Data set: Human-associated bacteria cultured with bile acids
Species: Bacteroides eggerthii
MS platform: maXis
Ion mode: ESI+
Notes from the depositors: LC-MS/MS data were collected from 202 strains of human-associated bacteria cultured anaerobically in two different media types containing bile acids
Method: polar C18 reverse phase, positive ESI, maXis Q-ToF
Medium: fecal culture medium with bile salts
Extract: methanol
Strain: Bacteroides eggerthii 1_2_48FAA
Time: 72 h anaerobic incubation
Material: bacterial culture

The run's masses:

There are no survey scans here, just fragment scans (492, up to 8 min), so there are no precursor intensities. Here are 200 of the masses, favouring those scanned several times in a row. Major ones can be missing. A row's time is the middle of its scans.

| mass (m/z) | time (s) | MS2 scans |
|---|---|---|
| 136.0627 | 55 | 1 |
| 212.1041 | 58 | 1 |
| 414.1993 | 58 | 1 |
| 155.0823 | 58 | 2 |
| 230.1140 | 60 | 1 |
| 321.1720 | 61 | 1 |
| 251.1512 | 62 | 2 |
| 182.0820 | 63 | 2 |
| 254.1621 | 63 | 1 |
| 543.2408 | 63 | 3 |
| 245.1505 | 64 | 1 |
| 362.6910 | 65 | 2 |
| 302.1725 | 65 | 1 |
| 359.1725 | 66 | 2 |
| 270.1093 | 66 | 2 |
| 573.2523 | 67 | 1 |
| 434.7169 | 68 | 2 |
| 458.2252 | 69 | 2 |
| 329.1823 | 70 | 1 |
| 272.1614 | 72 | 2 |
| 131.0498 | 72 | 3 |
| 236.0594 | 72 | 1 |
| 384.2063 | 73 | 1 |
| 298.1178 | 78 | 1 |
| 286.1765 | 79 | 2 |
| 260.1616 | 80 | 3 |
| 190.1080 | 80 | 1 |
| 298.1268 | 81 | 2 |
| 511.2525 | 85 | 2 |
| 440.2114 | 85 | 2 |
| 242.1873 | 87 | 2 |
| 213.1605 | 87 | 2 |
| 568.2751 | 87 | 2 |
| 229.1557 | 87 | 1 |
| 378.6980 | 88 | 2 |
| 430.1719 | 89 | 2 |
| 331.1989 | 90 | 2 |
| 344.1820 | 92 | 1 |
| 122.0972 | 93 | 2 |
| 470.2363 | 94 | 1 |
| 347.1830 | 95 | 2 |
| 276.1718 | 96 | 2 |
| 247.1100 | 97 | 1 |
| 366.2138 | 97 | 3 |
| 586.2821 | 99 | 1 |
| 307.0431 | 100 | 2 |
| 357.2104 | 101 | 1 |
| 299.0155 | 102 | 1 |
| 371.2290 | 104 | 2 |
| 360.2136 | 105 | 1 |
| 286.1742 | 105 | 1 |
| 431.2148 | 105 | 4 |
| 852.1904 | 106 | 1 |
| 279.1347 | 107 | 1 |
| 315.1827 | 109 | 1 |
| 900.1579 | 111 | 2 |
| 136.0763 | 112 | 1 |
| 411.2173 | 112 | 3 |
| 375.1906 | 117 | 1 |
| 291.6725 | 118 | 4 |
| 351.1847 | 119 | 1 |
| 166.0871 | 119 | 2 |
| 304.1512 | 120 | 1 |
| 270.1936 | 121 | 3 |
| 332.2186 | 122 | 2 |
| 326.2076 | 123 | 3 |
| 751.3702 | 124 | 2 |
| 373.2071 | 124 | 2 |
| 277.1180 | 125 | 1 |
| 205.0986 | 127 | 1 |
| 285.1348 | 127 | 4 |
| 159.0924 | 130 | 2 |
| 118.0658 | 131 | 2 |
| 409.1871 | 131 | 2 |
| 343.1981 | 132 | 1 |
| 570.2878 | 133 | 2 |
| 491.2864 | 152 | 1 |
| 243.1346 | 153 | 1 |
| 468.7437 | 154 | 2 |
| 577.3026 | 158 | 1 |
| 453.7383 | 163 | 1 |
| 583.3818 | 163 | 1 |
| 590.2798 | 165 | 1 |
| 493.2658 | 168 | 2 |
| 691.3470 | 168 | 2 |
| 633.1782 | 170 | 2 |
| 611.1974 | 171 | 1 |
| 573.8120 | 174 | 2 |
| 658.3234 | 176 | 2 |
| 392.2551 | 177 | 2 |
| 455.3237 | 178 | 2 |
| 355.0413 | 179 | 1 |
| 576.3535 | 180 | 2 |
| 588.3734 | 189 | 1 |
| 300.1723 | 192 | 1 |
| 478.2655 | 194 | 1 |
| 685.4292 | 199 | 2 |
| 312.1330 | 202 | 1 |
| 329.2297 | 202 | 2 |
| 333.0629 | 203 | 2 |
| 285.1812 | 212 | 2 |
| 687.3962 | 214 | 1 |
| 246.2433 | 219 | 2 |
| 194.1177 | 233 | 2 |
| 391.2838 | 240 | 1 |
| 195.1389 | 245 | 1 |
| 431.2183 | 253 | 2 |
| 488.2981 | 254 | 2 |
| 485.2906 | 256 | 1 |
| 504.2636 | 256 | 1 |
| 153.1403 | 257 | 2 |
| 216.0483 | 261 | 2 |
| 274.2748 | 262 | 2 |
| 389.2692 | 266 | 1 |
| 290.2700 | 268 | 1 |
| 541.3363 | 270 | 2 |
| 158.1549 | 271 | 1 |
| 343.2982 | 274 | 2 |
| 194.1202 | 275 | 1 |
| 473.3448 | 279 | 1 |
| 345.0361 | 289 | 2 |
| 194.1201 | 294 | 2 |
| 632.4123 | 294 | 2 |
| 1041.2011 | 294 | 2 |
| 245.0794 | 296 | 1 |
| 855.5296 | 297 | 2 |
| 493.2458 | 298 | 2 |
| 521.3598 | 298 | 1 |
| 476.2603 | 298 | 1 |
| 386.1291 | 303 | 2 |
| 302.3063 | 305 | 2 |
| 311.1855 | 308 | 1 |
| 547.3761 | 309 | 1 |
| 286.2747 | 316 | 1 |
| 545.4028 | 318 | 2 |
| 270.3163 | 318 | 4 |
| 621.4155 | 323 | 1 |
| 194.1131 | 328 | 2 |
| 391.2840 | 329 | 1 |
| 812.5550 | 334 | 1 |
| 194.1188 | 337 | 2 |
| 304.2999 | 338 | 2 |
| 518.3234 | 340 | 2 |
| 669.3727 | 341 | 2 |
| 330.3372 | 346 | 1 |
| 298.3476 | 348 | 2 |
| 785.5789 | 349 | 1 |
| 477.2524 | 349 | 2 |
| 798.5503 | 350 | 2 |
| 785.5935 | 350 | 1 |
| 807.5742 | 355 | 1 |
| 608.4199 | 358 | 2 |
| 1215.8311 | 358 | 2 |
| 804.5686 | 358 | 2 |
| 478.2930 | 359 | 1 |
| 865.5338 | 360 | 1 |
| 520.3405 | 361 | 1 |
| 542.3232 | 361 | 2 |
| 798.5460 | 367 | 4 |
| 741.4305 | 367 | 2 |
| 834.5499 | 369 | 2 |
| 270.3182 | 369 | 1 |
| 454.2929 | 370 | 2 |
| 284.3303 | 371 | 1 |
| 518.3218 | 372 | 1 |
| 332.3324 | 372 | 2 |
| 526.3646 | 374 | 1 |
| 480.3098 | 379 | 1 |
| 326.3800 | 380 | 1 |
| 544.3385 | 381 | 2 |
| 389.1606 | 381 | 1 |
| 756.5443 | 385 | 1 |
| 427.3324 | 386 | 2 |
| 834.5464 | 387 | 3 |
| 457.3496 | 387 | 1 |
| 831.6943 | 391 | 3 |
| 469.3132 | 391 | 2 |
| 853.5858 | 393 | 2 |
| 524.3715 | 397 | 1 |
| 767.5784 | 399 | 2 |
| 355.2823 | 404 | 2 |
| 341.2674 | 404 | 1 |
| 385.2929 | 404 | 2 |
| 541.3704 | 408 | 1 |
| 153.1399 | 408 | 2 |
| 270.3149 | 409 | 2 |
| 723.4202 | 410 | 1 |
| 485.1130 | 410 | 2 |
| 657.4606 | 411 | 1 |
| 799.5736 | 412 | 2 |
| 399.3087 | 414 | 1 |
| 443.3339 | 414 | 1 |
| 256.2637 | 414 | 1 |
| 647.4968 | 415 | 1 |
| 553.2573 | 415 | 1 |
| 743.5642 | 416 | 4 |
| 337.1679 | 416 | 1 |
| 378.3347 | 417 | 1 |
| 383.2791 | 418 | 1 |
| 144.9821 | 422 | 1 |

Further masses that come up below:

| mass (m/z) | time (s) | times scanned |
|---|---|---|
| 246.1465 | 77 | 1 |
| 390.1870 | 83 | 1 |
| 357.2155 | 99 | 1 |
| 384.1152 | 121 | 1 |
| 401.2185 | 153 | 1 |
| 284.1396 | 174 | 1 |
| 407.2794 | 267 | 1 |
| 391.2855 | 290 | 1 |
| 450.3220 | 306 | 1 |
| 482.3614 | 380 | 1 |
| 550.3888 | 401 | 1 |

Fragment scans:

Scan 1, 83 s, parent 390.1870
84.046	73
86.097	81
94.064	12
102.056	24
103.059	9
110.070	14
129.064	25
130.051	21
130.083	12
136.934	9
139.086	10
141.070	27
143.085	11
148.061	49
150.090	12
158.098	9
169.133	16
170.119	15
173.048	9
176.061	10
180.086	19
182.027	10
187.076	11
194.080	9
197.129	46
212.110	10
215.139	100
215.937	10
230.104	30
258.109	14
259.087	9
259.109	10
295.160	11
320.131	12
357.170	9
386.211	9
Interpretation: Tentatively Glu-Leu-Glu, CC(C)CC(NC(=O)C(N)CCC(=O)O)C(=O)NC(CCC(=O)O)C(=O)O or a related isomer (C16H27N3O8, [M+H]+). A better scan would help confirm this. Estimated probability 0.50.
Fragment ions:
84.046 C4H6NO+
86.097 C5H12N+
102.056 C4H8NO2+
130.051 C5H8NO3+
141.070 C11H9+
148.061 C5H10NO4+
158.098 C11H12N+
170.119 C9H16NO2+
187.076 C12H11O2+
197.129 C10H17N2O2+
212.110 C14H14NO+
215.139 C10H19N2O3+
230.104 C10H16NO5+
258.109 C10H16N3O5+
259.109 C14H15N2O3+

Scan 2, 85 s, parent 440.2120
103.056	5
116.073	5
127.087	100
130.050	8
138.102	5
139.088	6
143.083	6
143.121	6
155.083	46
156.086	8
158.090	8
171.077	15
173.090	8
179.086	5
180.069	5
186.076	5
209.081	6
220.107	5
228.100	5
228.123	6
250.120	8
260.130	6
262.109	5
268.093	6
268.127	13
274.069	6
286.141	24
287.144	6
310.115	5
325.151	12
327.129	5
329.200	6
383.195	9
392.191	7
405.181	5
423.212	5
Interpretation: Tentatively NCC(=O)N1CCCC1C(=O)N1CC(O)CC1C(=O)NCC(=O)N1CCCC1C(=O)O or a related isomer (C19H29N5O7, [M+H]+). Estimated probability 0.65.
Fragment ions:
103.056 C8H7+
127.087 C6H11N2O+
130.050 C5H8NO3+
138.102 C7H12N3+
139.088 C7H11N2O+
143.083 C6H11N2O2+
155.083 C7H11N2O2+
171.077 C7H11N2O3+
179.086 C14H11+
209.081 C11H13O4+
228.123 C11H18NO4+
250.120 C12H16N3O3+
260.130 C15H18NO3+
262.109 C14H16NO4+
268.093 C11H14N3O5+
268.127 C7H18N5O6+
274.069 C9H12N3O7+
286.141 C12H20N3O5+
310.115 C12H16N5O5+
325.151 C14H21N4O5+
327.129 C13H19N4O6+
329.200 C18H25N4O2+
383.195 C17H27N4O6+
405.181 C19H25N4O6+

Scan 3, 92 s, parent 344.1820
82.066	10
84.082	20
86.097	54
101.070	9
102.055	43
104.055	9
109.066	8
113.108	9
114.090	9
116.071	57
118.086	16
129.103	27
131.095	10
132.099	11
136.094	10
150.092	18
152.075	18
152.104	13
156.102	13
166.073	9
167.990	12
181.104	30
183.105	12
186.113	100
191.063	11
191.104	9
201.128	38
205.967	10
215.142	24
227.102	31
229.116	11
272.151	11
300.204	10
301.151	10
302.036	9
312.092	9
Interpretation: Tentatively Glu-Val-Pro, CC(C)C(NC(=O)C(N)CCC(=O)O)C(=O)N1CCCC1C(=O)O or a related isomer (C15H25N3O6, [M+H]+). Estimated probability 0.50. Likely class: Carboxylic acids and derivatives. A better scan would help confirm this.
Chance of each structure for C15H25N3O6 [M+H]+:
Glu-Val-Pro, CC(C)C(NC(=O)C(N)CCC(=O)O)C(=O)N1CCCC1C(=O)O (38%)
Val-Glu-Pro, CC(C)C(N)C(=O)NC(CCC(=O)O)C(=O)N1CCCC1C(=O)O (3%)
none of these (59%)
Fragment ions:
82.066 C5H8N+
84.082 C5H10N+
86.097 C5H12N+
102.055 C4H8NO2+
109.066 C7H9O+
113.108 C6H13N2+
116.071 C5H10NO2+
118.086 C5H12NO2+
129.103 C6H13N2O+
150.092 C9H12NO+
152.104 C4H14N3O3+
156.102 C8H14NO2+
166.073 C5H12NO5+
183.105 C13H13N+•
186.113 C9H16NO3+
191.104 C7H15N2O4+
201.128 C14H17O+
215.142 C13H17N3+•
272.151 C13H22NO5+

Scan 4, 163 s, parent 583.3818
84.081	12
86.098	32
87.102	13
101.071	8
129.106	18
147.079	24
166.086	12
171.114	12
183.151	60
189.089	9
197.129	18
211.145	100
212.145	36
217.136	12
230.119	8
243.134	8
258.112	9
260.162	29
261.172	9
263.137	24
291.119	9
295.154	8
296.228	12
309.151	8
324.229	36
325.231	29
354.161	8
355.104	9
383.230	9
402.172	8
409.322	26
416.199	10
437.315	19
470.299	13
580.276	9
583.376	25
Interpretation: Tentatively CC(C)CC(N)C(=O)N1CCCC1C(=O)NC(CC(C)C)C(=O)NC(CC(C)C)C(=O)NC(CCC(N)=O)C(=O)O or a related isomer (C28H50N6O7, [M+H]+). Estimated probability 0.52. Likely class: Polypeptides.
Chance of each structure for C28H50N6O7 [M+H]+:
CC(C)CC(N)C(=O)N1CCCC1C(=O)NC(CC(C)C)C(=O)NC(CC(C)C)C(=O)NC(CCC(N)=O)C(=O)O (10%)
none of these (90%)
Fragment ions:
84.081 C5H10N+
86.098 C5H12N+
101.071 C4H9N2O+
147.079 C8H9N3+•
166.086 C9H12NO2+
171.114 C8H15N2O2+
183.151 C10H19N2O+
197.129 C10H17N2O2+
211.145 C11H19N2O2+
217.136 C13H17N2O+
230.119 C14H16NO2+
243.134 C11H19N2O4+
260.162 C11H22N3O4+
263.137 C9H19N4O5+
296.228 C20H28N2+•
324.229 C17H30N3O3+
383.230 C18H31N4O5+
437.315 C23H41N4O4+
470.299 C22H40N5O6+

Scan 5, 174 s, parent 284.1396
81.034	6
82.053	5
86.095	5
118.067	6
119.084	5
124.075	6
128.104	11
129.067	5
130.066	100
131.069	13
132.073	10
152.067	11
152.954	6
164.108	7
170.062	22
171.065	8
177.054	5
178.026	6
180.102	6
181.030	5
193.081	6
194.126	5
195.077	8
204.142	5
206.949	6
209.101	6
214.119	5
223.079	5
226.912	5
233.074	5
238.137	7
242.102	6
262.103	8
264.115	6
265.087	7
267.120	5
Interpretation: Tentatively cyclo(L-Trp-L-Pro), O=C1NC(Cc2c[nH]c3ccccc23)C(=O)N2CCCC12 or a related isomer (C16H17N3O2, [M+H]+). Estimated probability 0.56.
Chance of each structure for C16H17N3O2 [M+H]+:
cyclo(L-Trp-L-Pro), O=C1NC(Cc2c[nH]c3ccccc23)C(=O)N2CCCC12 (32%)
none of these (68%)
Fragment ions:
81.034 C5H5O+
118.067 C8H8N+
129.067 C5H9N2O2+
130.066 C9H8N+
164.108 C10H14NO+
170.062 C11H8NO+
180.102 C10H14NO2+
238.137 C15H16N3+

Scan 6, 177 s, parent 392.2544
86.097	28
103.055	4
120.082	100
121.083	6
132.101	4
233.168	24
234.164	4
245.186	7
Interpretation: Tentatively Phe-Leu-Ile, CCC(C)C(NC(=O)C(CC(C)C)NC(=O)C(N)Cc1ccccc1)C(=O)O or a related isomer (C21H33N3O4, [M+H]+). Estimated probability 0.52. Likely class: Polypeptides.
Fragment ions:
86.097 C5H12N+
120.082 C8H10N+
233.168 C14H21N2O+
245.186 C12H25N2O3+

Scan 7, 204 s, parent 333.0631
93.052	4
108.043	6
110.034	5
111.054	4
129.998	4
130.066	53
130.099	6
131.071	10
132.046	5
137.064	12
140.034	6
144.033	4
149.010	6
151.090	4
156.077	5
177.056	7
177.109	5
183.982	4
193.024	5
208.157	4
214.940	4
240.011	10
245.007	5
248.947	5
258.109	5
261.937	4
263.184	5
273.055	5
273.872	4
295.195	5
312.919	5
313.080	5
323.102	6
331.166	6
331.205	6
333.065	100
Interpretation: Tentatively Sulfadimethoxine, COc1cc(NS(=O)(=O)c2ccc(N)cc2)nc(OC)n1 or a related isomer (C12H14N4O4S, [M+Na]+). This ion alone may not settle the call. Estimated probability 0.63.
Fragment ions:
108.043 C4H7NNaO+
111.054 C3H8N2NaO+
130.066 C9H8N+
132.046 C8H6NO+
140.034 C6H6NO3+
156.077 C6H10N3O2+
177.056 C10H9O3+
240.011 C11H7NNaO2S+
333.065 precursor

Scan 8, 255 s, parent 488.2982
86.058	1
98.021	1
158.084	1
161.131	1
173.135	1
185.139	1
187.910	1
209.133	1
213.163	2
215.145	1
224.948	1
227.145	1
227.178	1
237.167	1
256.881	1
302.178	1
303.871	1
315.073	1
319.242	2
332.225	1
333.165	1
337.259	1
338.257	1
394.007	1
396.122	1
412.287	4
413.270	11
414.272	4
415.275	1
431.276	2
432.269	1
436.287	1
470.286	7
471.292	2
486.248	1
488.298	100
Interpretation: [M+Na]+ of C26H43NO6: glycocholic acid, CC(CCC(=O)NCC(=O)O)C1CCC2C3C(O)CC4CC(O)CCC4(C)C3CC(O)C12C, or an isomer much like it. Estimated probability 0.95. Likely class: Steroids and steroid derivatives.
Chance of each structure for C26H43NO6 [M+Na]+:
glycocholic acid, CC(CCC(=O)NCC(=O)O)C1CCC2C3C(O)CC4CC(O)CCC4(C)C3CC(O)C12C (46%)
CC(CCC(=O)NCC(=O)O)C1CCC2C3(O)CCC4CC(O)CCC4(C)C3CC(O)C12C (10%)
CC(CCC(=O)NCC(=O)O)C1CCC2C3CC(O)C4CC(O)CCC4(C)C3CC(O)C12C (4%)
CC(CCC=O)C1CCC2C3C(O)CC4CC(O)(NCC(=O)O)CCC4(C)C3CC(O)C12C (4%)
none of these (36%)
Fragment ions:
98.021 C2H5NNaO2+
209.133 C16H17+
215.145 C15H19O+
227.145 C16H19O+
237.167 C18H21+
302.178 C18H24NO3+
332.225 C20H30NO3+
337.259 C17H37O6+
338.257 C16H36NO6+
431.276 C24H40NaO5+
488.298 precursor

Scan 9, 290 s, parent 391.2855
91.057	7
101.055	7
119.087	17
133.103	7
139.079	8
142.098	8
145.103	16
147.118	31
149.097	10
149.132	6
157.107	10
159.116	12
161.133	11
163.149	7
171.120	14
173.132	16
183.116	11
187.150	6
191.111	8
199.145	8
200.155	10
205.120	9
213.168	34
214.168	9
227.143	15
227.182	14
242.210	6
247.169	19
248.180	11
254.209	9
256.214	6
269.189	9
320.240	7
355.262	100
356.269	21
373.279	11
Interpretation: [M+H-H2O]+ of C24H40O5: cholic acid, CC(CCC(=O)O)C1CCC2C3C(O)CC4CC(O)CCC4(C)C3CC(O)C12C, or an isomer much like it. Estimated probability 0.93. Likely class: Steroids and steroid derivatives.
Chance of each structure for C24H40O5 [M+H-H2O]+:
cholic acid, CC(CCC(=O)O)C1CCC2C3C(O)CC4CC(O)CCC4(C)C3CC(O)C12C (27%)
avicholic acid, CC(CCC(=O)O)C1C(O)CC2C3C(O)CC4CC(O)CCC4(C)C3CCC21C (10%)
Cygnocholic acid, CC(CCC(=O)O)C1CC(O)C2C3C(O)CC4CC(O)CCC4(C)C3CCC12C (7%)
6a,12a-Dihydroxylithocholic acid, CC(CCC(=O)O)C1CCC2C3CC(O)C4CC(O)CCC4(C)C3CC(O)C12C (6%)
3alpha,12alpha,15alpha-Trihydroxy-5beta-cholan-24-oic Acid, CC(CCC(=O)O)C1CC(O)C2C3CCC4CC(O)CCC4(C)C3CC(O)C12C (5%)
none of these (45%)
Fragment ions:
119.087 C9H11+
133.103 C10H13+
145.103 C11H13+
147.118 C11H15+
149.097 C10H13O+
159.116 C12H15+
161.133 C12H17+
163.149 C12H19+
173.132 C13H17+
187.150 C14H19+
247.169 C16H23O2+
355.262 C24H35O2+

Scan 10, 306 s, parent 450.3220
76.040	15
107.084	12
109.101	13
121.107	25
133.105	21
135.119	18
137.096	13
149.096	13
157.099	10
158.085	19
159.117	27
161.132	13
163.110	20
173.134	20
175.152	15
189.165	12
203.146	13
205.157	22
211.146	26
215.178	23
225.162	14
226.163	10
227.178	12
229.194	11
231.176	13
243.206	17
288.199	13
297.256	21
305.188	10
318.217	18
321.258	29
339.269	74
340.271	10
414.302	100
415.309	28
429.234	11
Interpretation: Likely glycodeoxycholic acid, CC(CCC(=O)NCC(=O)O)C1CCC2C3CCC4CC(O)CCC4(C)C3CC(O)C12C or a close isomer (C26H43NO5, [M+H]+). Estimated probability 0.89. Likely class: Steroids and steroid derivatives.
Chance of each structure for C26H43NO5 [M+H]+:
glycodeoxycholic acid, CC(CCC(=O)NCC(=O)O)C1CCC2C3CCC4CC(O)CCC4(C)C3CC(O)C12C (26%)
none of these (74%)
Fragment ions:
76.040 C2H6NO2+
109.101 C8H13+
137.096 C9H13O+
149.096 C10H13O+
159.117 C12H15+
161.132 C12H17+
173.134 C13H17+
189.165 C14H21+
229.194 C17H25+
231.176 C16H23O+
288.199 C18H26NO2+
321.258 C24H33+
339.269 C24H35O+
414.302 C26H40NO3+

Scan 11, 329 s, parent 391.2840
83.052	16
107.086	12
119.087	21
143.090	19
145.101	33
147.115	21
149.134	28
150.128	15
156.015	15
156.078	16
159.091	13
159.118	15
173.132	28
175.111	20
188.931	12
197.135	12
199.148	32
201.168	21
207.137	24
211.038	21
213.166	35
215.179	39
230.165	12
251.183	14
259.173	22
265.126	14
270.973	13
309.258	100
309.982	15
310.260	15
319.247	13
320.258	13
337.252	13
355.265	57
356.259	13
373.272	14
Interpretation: [M+H]+ of C24H38O4; best candidate, uncertain: 12-Ketolithocholic acid, CC(CCC(=O)O)C1CCC2C3CCC4CC(O)CCC4(C)C3CC(=O)C12C.

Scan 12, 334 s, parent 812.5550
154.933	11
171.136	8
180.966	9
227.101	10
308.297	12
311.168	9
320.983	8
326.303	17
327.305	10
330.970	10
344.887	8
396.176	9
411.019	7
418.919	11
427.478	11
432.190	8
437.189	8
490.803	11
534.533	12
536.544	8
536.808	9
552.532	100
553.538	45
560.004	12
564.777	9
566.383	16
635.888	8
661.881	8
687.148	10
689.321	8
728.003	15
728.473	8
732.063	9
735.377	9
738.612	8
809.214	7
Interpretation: Tentatively the lipid SHexCer 35:0;O3 (C41H81NO12S, [M+H]+). Estimated probability 0.58.
Fragment ions:
308.297 C20H38NO+
327.305 C24H39+
536.544 C35H70NO2+

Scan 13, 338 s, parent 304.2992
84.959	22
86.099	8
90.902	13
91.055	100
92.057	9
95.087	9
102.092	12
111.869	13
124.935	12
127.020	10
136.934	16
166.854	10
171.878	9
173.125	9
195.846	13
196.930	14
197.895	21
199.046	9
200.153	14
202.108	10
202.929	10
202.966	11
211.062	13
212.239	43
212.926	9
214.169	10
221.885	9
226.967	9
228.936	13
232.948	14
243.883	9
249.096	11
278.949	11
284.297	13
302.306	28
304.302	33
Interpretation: Tentatively Benzododecinium, CCCCCCCCCCCC[N+](C)(C)Cc1ccccc1 or a related isomer (C21H38N, [M]+). Some main peaks are unassigned, so the spectrum may be mixed.

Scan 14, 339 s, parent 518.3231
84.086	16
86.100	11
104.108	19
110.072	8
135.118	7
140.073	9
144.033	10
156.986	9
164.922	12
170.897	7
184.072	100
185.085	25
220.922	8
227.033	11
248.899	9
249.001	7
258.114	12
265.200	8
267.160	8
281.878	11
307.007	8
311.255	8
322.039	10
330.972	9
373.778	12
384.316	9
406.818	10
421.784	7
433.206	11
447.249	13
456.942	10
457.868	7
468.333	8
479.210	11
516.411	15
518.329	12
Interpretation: Lipid: LPC 18:3 (C26H48NO7P, [M+H]+).
Fragment ions:
104.108 C5H14NO+
135.118 C10H15+
185.085 C12H11NO+•
258.114 C15H16NO3+
267.160 C15H23O4+
518.329 precursor

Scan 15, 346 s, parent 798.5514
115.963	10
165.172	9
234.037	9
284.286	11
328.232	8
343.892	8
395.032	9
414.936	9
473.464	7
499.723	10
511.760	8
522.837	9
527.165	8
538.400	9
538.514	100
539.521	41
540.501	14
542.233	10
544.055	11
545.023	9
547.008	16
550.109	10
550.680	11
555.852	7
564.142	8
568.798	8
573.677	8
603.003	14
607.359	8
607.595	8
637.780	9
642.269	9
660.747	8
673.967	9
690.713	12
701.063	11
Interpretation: Tentatively the lipid PI-Cer 34:0;O3 (C40H80NO12P, [M+H]+). Estimated probability 0.63.
Fragment ions:
538.400 C27H56NO9+
539.521 C38H67O+
540.501 C33H66NO4+

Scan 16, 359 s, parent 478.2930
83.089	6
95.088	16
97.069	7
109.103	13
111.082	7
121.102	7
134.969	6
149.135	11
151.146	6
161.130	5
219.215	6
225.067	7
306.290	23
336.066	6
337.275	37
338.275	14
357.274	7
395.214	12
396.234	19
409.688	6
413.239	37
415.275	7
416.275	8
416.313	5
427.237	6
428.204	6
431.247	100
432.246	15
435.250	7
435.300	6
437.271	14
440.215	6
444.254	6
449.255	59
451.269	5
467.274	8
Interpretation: Tentatively the lipid LPE 18:2 (C23H44NO7P, [M+H]+). A better scan would help confirm this. Estimated probability 0.69.
Fragment ions:
111.082 C7H11O+
121.102 C9H13+
225.067 C11H14O3P+
337.275 C21H37O3+
396.234 C21H35NO4P+
431.247 C21H38NO6P+•
435.250 C21H40O7P+
437.271 C21H42O7P+
444.254 C22H39NO6P+

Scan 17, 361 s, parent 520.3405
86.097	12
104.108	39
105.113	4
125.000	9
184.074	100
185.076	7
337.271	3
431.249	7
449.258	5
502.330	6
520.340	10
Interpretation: lysophosphatidylcholine; LPC 18:2; C26H50NO7P; [M+H]+. Double-bond position and branching are not determined.
Fragment ions:
86.097 C5H12N+
104.108 C5H14NO+
125.000 C2H6O4P+
184.074 C5H15NO4P+
502.330 C26H49NO6P+
520.340 precursor

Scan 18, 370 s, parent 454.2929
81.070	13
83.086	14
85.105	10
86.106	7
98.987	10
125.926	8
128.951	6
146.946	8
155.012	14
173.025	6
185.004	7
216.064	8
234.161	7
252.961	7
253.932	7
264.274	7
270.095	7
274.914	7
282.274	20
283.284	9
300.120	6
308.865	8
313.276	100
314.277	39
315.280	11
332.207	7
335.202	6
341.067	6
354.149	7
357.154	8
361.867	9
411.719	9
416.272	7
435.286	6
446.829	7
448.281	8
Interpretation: Fragments are those of a lysophosphatidylethanolamine. Mass fits LPE 16:0, C21H44NO7P, as [M+H]+.
Fragment ions:
81.070 C6H9+
83.086 C6H11+
155.012 C3H8O5P+
216.064 C5H15NO6P+
300.120 C10H23NO7P+
313.276 C19H37O3+

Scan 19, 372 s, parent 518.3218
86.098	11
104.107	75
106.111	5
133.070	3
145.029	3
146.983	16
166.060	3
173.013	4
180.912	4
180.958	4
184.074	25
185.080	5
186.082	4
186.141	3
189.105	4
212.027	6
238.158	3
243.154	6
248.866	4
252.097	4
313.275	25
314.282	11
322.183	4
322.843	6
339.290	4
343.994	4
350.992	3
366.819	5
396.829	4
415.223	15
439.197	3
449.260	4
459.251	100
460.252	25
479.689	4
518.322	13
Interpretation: C24H50NO7P, [M+Na]+: LPC 16:0 or an isomer (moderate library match). Belongs to lysophosphatidylcholine.
Fragment ions:
104.107 C5H14NO+
146.983 C2H5NaO4P+
313.275 C19H37O3+
415.223 C19H37NaO6P+
459.251 C21H41NaO7P+
518.322 precursor

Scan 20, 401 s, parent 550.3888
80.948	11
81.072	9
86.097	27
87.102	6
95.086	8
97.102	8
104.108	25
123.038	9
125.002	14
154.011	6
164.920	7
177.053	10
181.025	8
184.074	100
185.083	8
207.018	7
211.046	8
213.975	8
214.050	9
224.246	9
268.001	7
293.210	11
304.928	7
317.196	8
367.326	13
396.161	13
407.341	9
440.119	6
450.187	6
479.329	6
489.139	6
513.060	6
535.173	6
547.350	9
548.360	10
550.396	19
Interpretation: LPC 20:1, C28H56NO7P, [M+H]+; lysophosphatidylcholine by its class-specific fragments.
Fragment ions:
86.097 C5H12N+
95.086 C7H11+
97.102 C7H13+
104.108 C5H14NO+
184.074 C5H15NO4P+
367.326 C26H41N+•
479.329 C28H48O4P+
550.396 precursor

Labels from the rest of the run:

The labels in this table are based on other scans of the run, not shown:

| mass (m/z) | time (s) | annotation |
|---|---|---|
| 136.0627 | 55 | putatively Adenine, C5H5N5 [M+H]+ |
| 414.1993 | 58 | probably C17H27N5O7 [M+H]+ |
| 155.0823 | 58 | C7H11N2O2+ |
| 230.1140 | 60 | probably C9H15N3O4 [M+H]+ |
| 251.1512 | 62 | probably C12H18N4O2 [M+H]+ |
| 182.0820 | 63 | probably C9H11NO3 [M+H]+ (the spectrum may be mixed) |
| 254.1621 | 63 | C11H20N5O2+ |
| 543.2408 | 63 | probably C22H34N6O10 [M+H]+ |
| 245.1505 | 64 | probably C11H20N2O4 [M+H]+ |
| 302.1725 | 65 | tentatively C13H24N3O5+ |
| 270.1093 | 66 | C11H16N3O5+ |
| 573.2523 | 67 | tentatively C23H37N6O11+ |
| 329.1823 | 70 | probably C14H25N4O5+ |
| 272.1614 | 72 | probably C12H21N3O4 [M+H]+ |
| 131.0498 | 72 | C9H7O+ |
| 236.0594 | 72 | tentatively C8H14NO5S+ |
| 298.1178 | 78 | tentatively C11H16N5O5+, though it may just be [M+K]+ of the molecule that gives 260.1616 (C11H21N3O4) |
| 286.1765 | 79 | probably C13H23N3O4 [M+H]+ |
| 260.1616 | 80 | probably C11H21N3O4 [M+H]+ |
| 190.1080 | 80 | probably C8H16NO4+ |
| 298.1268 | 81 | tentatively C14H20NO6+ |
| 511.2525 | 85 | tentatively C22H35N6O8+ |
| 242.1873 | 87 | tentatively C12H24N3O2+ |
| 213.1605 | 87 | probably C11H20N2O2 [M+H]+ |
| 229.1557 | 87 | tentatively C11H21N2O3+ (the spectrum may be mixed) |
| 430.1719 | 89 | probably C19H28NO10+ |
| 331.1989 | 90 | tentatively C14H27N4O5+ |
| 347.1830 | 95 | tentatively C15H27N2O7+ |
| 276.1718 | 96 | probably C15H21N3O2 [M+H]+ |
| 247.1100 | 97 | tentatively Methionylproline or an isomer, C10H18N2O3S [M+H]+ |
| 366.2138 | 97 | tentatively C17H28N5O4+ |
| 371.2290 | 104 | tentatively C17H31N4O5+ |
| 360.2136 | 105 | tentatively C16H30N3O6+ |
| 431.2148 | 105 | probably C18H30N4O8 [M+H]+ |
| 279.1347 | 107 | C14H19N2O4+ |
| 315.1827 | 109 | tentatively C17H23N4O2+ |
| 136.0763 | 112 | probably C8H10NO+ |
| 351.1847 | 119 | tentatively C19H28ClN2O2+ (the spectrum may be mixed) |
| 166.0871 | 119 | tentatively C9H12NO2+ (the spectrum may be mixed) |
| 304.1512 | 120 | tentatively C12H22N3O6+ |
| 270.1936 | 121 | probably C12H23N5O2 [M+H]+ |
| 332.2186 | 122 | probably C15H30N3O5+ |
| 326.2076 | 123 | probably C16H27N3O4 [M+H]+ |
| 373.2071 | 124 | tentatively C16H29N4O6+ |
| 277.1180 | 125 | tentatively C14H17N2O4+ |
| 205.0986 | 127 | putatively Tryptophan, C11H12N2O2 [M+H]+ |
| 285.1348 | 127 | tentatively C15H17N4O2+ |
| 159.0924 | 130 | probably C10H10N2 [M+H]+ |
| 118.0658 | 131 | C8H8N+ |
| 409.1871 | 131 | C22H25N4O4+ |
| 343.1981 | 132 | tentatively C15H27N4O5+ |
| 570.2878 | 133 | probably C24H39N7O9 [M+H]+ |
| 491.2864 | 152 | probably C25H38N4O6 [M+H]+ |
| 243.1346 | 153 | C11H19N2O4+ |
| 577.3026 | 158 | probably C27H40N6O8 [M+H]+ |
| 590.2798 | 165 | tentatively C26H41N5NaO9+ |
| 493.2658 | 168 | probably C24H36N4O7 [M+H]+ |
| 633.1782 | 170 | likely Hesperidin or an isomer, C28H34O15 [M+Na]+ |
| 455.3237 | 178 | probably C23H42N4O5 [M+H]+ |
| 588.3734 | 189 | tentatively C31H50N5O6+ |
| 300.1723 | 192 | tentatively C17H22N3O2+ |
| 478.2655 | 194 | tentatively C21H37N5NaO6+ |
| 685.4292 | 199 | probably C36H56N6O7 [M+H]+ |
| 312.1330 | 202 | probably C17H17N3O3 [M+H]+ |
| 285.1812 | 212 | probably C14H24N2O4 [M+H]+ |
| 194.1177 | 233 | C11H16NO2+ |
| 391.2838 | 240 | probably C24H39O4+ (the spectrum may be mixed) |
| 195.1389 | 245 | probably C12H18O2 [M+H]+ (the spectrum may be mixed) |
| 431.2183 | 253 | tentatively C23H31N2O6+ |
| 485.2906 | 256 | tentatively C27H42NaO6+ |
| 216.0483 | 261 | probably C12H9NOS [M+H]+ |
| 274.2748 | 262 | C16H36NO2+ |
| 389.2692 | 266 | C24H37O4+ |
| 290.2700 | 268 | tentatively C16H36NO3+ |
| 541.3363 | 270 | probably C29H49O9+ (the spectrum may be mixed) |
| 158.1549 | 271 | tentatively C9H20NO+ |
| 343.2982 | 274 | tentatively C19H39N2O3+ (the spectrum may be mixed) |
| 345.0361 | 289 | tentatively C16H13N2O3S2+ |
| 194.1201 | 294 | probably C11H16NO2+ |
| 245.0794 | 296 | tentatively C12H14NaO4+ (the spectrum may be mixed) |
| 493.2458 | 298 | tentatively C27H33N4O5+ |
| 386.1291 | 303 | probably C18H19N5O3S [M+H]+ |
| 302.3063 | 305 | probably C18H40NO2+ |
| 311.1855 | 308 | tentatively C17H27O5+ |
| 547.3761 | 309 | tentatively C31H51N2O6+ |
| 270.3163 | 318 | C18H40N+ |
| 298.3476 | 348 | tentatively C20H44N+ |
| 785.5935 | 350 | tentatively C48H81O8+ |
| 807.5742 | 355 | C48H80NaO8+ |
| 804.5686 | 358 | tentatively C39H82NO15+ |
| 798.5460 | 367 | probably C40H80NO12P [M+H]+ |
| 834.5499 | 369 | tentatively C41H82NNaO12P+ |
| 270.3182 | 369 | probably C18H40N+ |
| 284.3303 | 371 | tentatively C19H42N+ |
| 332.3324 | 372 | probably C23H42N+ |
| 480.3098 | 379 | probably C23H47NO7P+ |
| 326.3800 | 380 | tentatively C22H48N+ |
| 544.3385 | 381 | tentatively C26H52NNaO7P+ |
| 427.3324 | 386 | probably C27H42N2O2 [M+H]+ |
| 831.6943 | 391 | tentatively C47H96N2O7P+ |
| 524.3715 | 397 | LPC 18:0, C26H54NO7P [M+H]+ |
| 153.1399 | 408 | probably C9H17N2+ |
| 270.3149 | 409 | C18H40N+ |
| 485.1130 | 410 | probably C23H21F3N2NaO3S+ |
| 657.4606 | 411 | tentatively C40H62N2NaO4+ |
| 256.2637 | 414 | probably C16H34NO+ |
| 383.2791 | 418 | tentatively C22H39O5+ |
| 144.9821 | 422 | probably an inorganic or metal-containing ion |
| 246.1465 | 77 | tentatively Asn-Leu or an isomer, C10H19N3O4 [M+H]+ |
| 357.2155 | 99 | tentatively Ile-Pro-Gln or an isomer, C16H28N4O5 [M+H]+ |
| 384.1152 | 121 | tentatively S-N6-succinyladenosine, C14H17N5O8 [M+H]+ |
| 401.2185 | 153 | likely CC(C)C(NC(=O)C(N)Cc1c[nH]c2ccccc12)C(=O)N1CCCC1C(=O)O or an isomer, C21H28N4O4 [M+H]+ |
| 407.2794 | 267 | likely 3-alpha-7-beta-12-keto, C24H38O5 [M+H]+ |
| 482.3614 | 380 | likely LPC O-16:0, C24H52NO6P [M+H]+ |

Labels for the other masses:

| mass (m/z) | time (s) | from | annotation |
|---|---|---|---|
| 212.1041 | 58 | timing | probably [M+H-H2O]+ of the molecule that gives 230.1140 (C9H15N3O4) |
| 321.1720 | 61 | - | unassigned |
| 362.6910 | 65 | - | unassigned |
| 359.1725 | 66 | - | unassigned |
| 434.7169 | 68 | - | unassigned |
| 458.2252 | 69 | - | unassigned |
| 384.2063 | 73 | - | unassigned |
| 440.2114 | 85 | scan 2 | tentatively NCC(=O)N1CCCC1C(=O)N1CC(O)CC1C(=O)NCC(=O)N1CCCC1C(=O)O or an isomer, C19H29N5O7 [M+H]+ |
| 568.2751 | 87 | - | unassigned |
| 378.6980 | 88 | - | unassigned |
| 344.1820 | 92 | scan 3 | tentatively Glu-Val-Pro or an isomer, C15H25N3O6 [M+H]+ |
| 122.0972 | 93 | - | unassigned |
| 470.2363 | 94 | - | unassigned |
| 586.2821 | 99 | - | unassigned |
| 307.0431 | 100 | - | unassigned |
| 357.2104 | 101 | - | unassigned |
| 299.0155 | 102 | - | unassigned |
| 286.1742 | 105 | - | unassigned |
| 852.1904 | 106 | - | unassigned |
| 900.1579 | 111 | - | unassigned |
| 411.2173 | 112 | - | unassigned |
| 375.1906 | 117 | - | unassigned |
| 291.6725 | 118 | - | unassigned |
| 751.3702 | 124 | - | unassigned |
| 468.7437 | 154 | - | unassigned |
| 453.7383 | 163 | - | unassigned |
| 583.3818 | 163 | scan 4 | tentatively CC(C)CC(N)C(=O)N1CCCC1C(=O)NC(CC(C)C)C(=O)NC(CC(C)C)C(=O)NC(CCC(N)=O)C(=O)O or an isomer, C28H50N6O7 [M+H]+ |
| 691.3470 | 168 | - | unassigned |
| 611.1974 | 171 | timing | probably [M+H]+ of the molecule that gives 633.1782 (likely Hesperidin or an isomer) |
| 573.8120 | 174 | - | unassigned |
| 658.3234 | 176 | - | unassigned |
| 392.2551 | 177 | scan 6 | tentatively Phe-Leu-Ile or an isomer, C21H33N3O4 [M+H]+ |
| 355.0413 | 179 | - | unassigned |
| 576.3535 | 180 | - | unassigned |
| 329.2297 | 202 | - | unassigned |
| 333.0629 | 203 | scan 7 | tentatively Sulfadimethoxine or an isomer, C12H14N4O4S [M+Na]+, often an added standard |
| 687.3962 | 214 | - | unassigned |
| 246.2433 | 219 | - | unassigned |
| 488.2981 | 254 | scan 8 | glycocholic acid or an isomer, C26H43NO6 [M+Na]+ |
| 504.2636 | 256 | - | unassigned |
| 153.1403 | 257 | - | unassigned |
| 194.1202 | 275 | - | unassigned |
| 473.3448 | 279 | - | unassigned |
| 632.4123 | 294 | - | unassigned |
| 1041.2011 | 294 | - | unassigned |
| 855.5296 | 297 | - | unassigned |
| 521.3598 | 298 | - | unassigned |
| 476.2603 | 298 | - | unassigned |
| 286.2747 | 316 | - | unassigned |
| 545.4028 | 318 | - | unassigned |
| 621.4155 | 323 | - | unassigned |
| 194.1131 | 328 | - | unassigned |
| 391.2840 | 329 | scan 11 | tentatively 12-Ketolithocholic acid, C24H38O4 [M+H]+ |
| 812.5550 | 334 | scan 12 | tentatively SHexCer 35:0;O3, C41H81NO12S [M+H]+ |
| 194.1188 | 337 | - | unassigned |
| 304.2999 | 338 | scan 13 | tentatively Benzododecinium or an isomer, C21H38N [M]+ (the spectrum may be mixed), usually a lab contaminant |
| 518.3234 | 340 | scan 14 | LPC 18:3, C26H48NO7P [M+H]+ |
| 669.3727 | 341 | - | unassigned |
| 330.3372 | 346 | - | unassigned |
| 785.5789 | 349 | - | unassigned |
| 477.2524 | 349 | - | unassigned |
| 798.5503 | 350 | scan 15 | tentatively PI-Cer 34:0;O3, C40H80NO12P [M+H]+ |
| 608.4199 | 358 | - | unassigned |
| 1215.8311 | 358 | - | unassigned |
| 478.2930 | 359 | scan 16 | tentatively LPE 18:2, C23H44NO7P [M+H]+ |
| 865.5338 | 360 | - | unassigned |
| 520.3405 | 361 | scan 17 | LPC 18:2, C26H50NO7P [M+H]+ |
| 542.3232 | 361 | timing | probably [M+Na]+ of the molecule that gives 520.3405 (LPC 18:2) |
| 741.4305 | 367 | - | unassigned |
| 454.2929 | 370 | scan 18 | LPE 16:0, C21H44NO7P [M+H]+ |
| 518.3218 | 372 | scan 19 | tentatively LPC 16:0 or an isomer, C24H50NO7P [M+Na]+ |
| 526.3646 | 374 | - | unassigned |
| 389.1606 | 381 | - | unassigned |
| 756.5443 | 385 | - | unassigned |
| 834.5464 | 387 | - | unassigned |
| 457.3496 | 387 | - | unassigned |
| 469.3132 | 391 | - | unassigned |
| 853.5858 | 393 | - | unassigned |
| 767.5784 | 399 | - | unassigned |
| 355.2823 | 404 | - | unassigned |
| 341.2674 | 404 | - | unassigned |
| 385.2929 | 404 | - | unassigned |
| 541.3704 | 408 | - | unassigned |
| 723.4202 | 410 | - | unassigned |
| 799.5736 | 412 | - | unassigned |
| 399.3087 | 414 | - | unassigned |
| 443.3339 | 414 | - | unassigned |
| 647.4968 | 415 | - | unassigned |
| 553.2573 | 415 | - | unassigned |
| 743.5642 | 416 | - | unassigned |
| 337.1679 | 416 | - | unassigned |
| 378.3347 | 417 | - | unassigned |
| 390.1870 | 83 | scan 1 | tentatively Glu-Leu-Glu or an isomer, C16H27N3O8 [M+H]+ |
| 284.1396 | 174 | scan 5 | tentatively cyclo(L-Trp-L-Pro) or an isomer, C16H17N3O2 [M+H]+ |
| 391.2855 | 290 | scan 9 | cholic acid or an isomer, C24H40O5 [M+H-H2O]+ |
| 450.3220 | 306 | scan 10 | likely glycodeoxycholic acid or an isomer, C26H43NO5 [M+H]+ |
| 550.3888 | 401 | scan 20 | LPC 20:1, C28H56NO7P [M+H]+ |

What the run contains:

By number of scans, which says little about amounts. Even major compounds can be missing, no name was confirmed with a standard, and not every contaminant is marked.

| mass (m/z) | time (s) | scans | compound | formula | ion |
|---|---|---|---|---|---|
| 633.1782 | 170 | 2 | likely Hesperidin or an isomer | C28H34O15 | [M+Na]+ |
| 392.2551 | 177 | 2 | tentatively Phe-Leu-Ile or an isomer | C21H33N3O4 | [M+H]+ |
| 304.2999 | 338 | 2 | tentatively Benzododecinium or an isomer (the spectrum may be mixed), usually a lab contaminant | C21H38N | [M]+ |
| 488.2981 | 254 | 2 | glycocholic acid or an isomer | C26H43NO6 | [M+Na]+ |
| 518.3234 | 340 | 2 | LPC 18:3 | C26H48NO7P | [M+H]+ |
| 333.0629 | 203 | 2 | tentatively Sulfadimethoxine or an isomer, often an added standard | C12H14N4O4S | [M+Na]+ |
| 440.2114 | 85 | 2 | tentatively NCC(=O)N1CCCC1C(=O)N1CC(O)CC1C(=O)NCC(=O)N1CCCC1C(=O)O or an isomer | C19H29N5O7 | [M+H]+ |
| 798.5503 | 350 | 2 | tentatively PI-Cer 34:0;O3 | C40H80NO12P | [M+H]+ |
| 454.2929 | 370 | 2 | LPE 16:0 | C21H44NO7P | [M+H]+ |
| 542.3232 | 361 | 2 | LPC 18:2 | C26H50NO7P | probably [M+Na]+ |
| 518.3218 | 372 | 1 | tentatively LPC 16:0 or an isomer | C24H50NO7P | [M+Na]+ |
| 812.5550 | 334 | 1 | tentatively SHexCer 35:0;O3 | C41H81NO12S | [M+H]+ |
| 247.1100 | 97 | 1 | tentatively Methionylproline or an isomer | C10H18N2O3S | [M+H]+ |
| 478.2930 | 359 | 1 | tentatively LPE 18:2 | C23H44NO7P | [M+H]+ |
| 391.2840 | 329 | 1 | tentatively 12-Ketolithocholic acid | C24H38O4 | [M+H]+ |
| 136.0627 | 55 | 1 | putatively Adenine | C5H5N5 | [M+H]+ |
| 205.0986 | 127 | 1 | putatively Tryptophan | C11H12N2O2 | [M+H]+ |
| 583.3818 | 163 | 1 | tentatively CC(C)CC(N)C(=O)N1CCCC1C(=O)NC(CC(C)C)C(=O)NC(CC(C)C)C(=O)NC(CCC(N)=O)C(=O)O or an isomer | C28H50N6O7 | [M+H]+ |
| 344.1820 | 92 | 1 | tentatively Glu-Val-Pro or an isomer | C15H25N3O6 | [M+H]+ |
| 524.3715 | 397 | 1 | LPC 18:0 | C26H54NO7P | [M+H]+ |
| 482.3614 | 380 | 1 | likely LPC O-16:0 | C24H52NO6P | [M+H]+ |
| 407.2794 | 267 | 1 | likely 3-alpha-7-beta-12-keto | C24H38O5 | [M+H]+ |
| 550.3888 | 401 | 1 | LPC 20:1 | C28H56NO7P | [M+H]+ |
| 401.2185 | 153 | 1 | likely CC(C)C(NC(=O)C(N)Cc1c[nH]c2ccccc12)C(=O)N1CCCC1C(=O)O or an isomer | C21H28N4O4 | [M+H]+ |
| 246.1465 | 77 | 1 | tentatively Asn-Leu or an isomer | C10H19N3O4 | [M+H]+ |
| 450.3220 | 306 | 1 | likely glycodeoxycholic acid or an isomer | C26H43NO5 | [M+H]+ |
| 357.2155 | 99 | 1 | tentatively Ile-Pro-Gln or an isomer | C16H28N4O5 | [M+H]+ |
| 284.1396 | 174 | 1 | tentatively cyclo(L-Trp-L-Pro) or an isomer | C16H17N3O2 | [M+H]+ |
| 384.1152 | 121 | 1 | tentatively S-N6-succinyladenosine | C14H17N5O8 | [M+H]+ |
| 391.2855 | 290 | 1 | cholic acid or an isomer | C24H40O5 | [M+H-H2O]+ |
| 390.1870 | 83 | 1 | tentatively Glu-Leu-Glu or an isomer | C16H27N3O8 | [M+H]+ |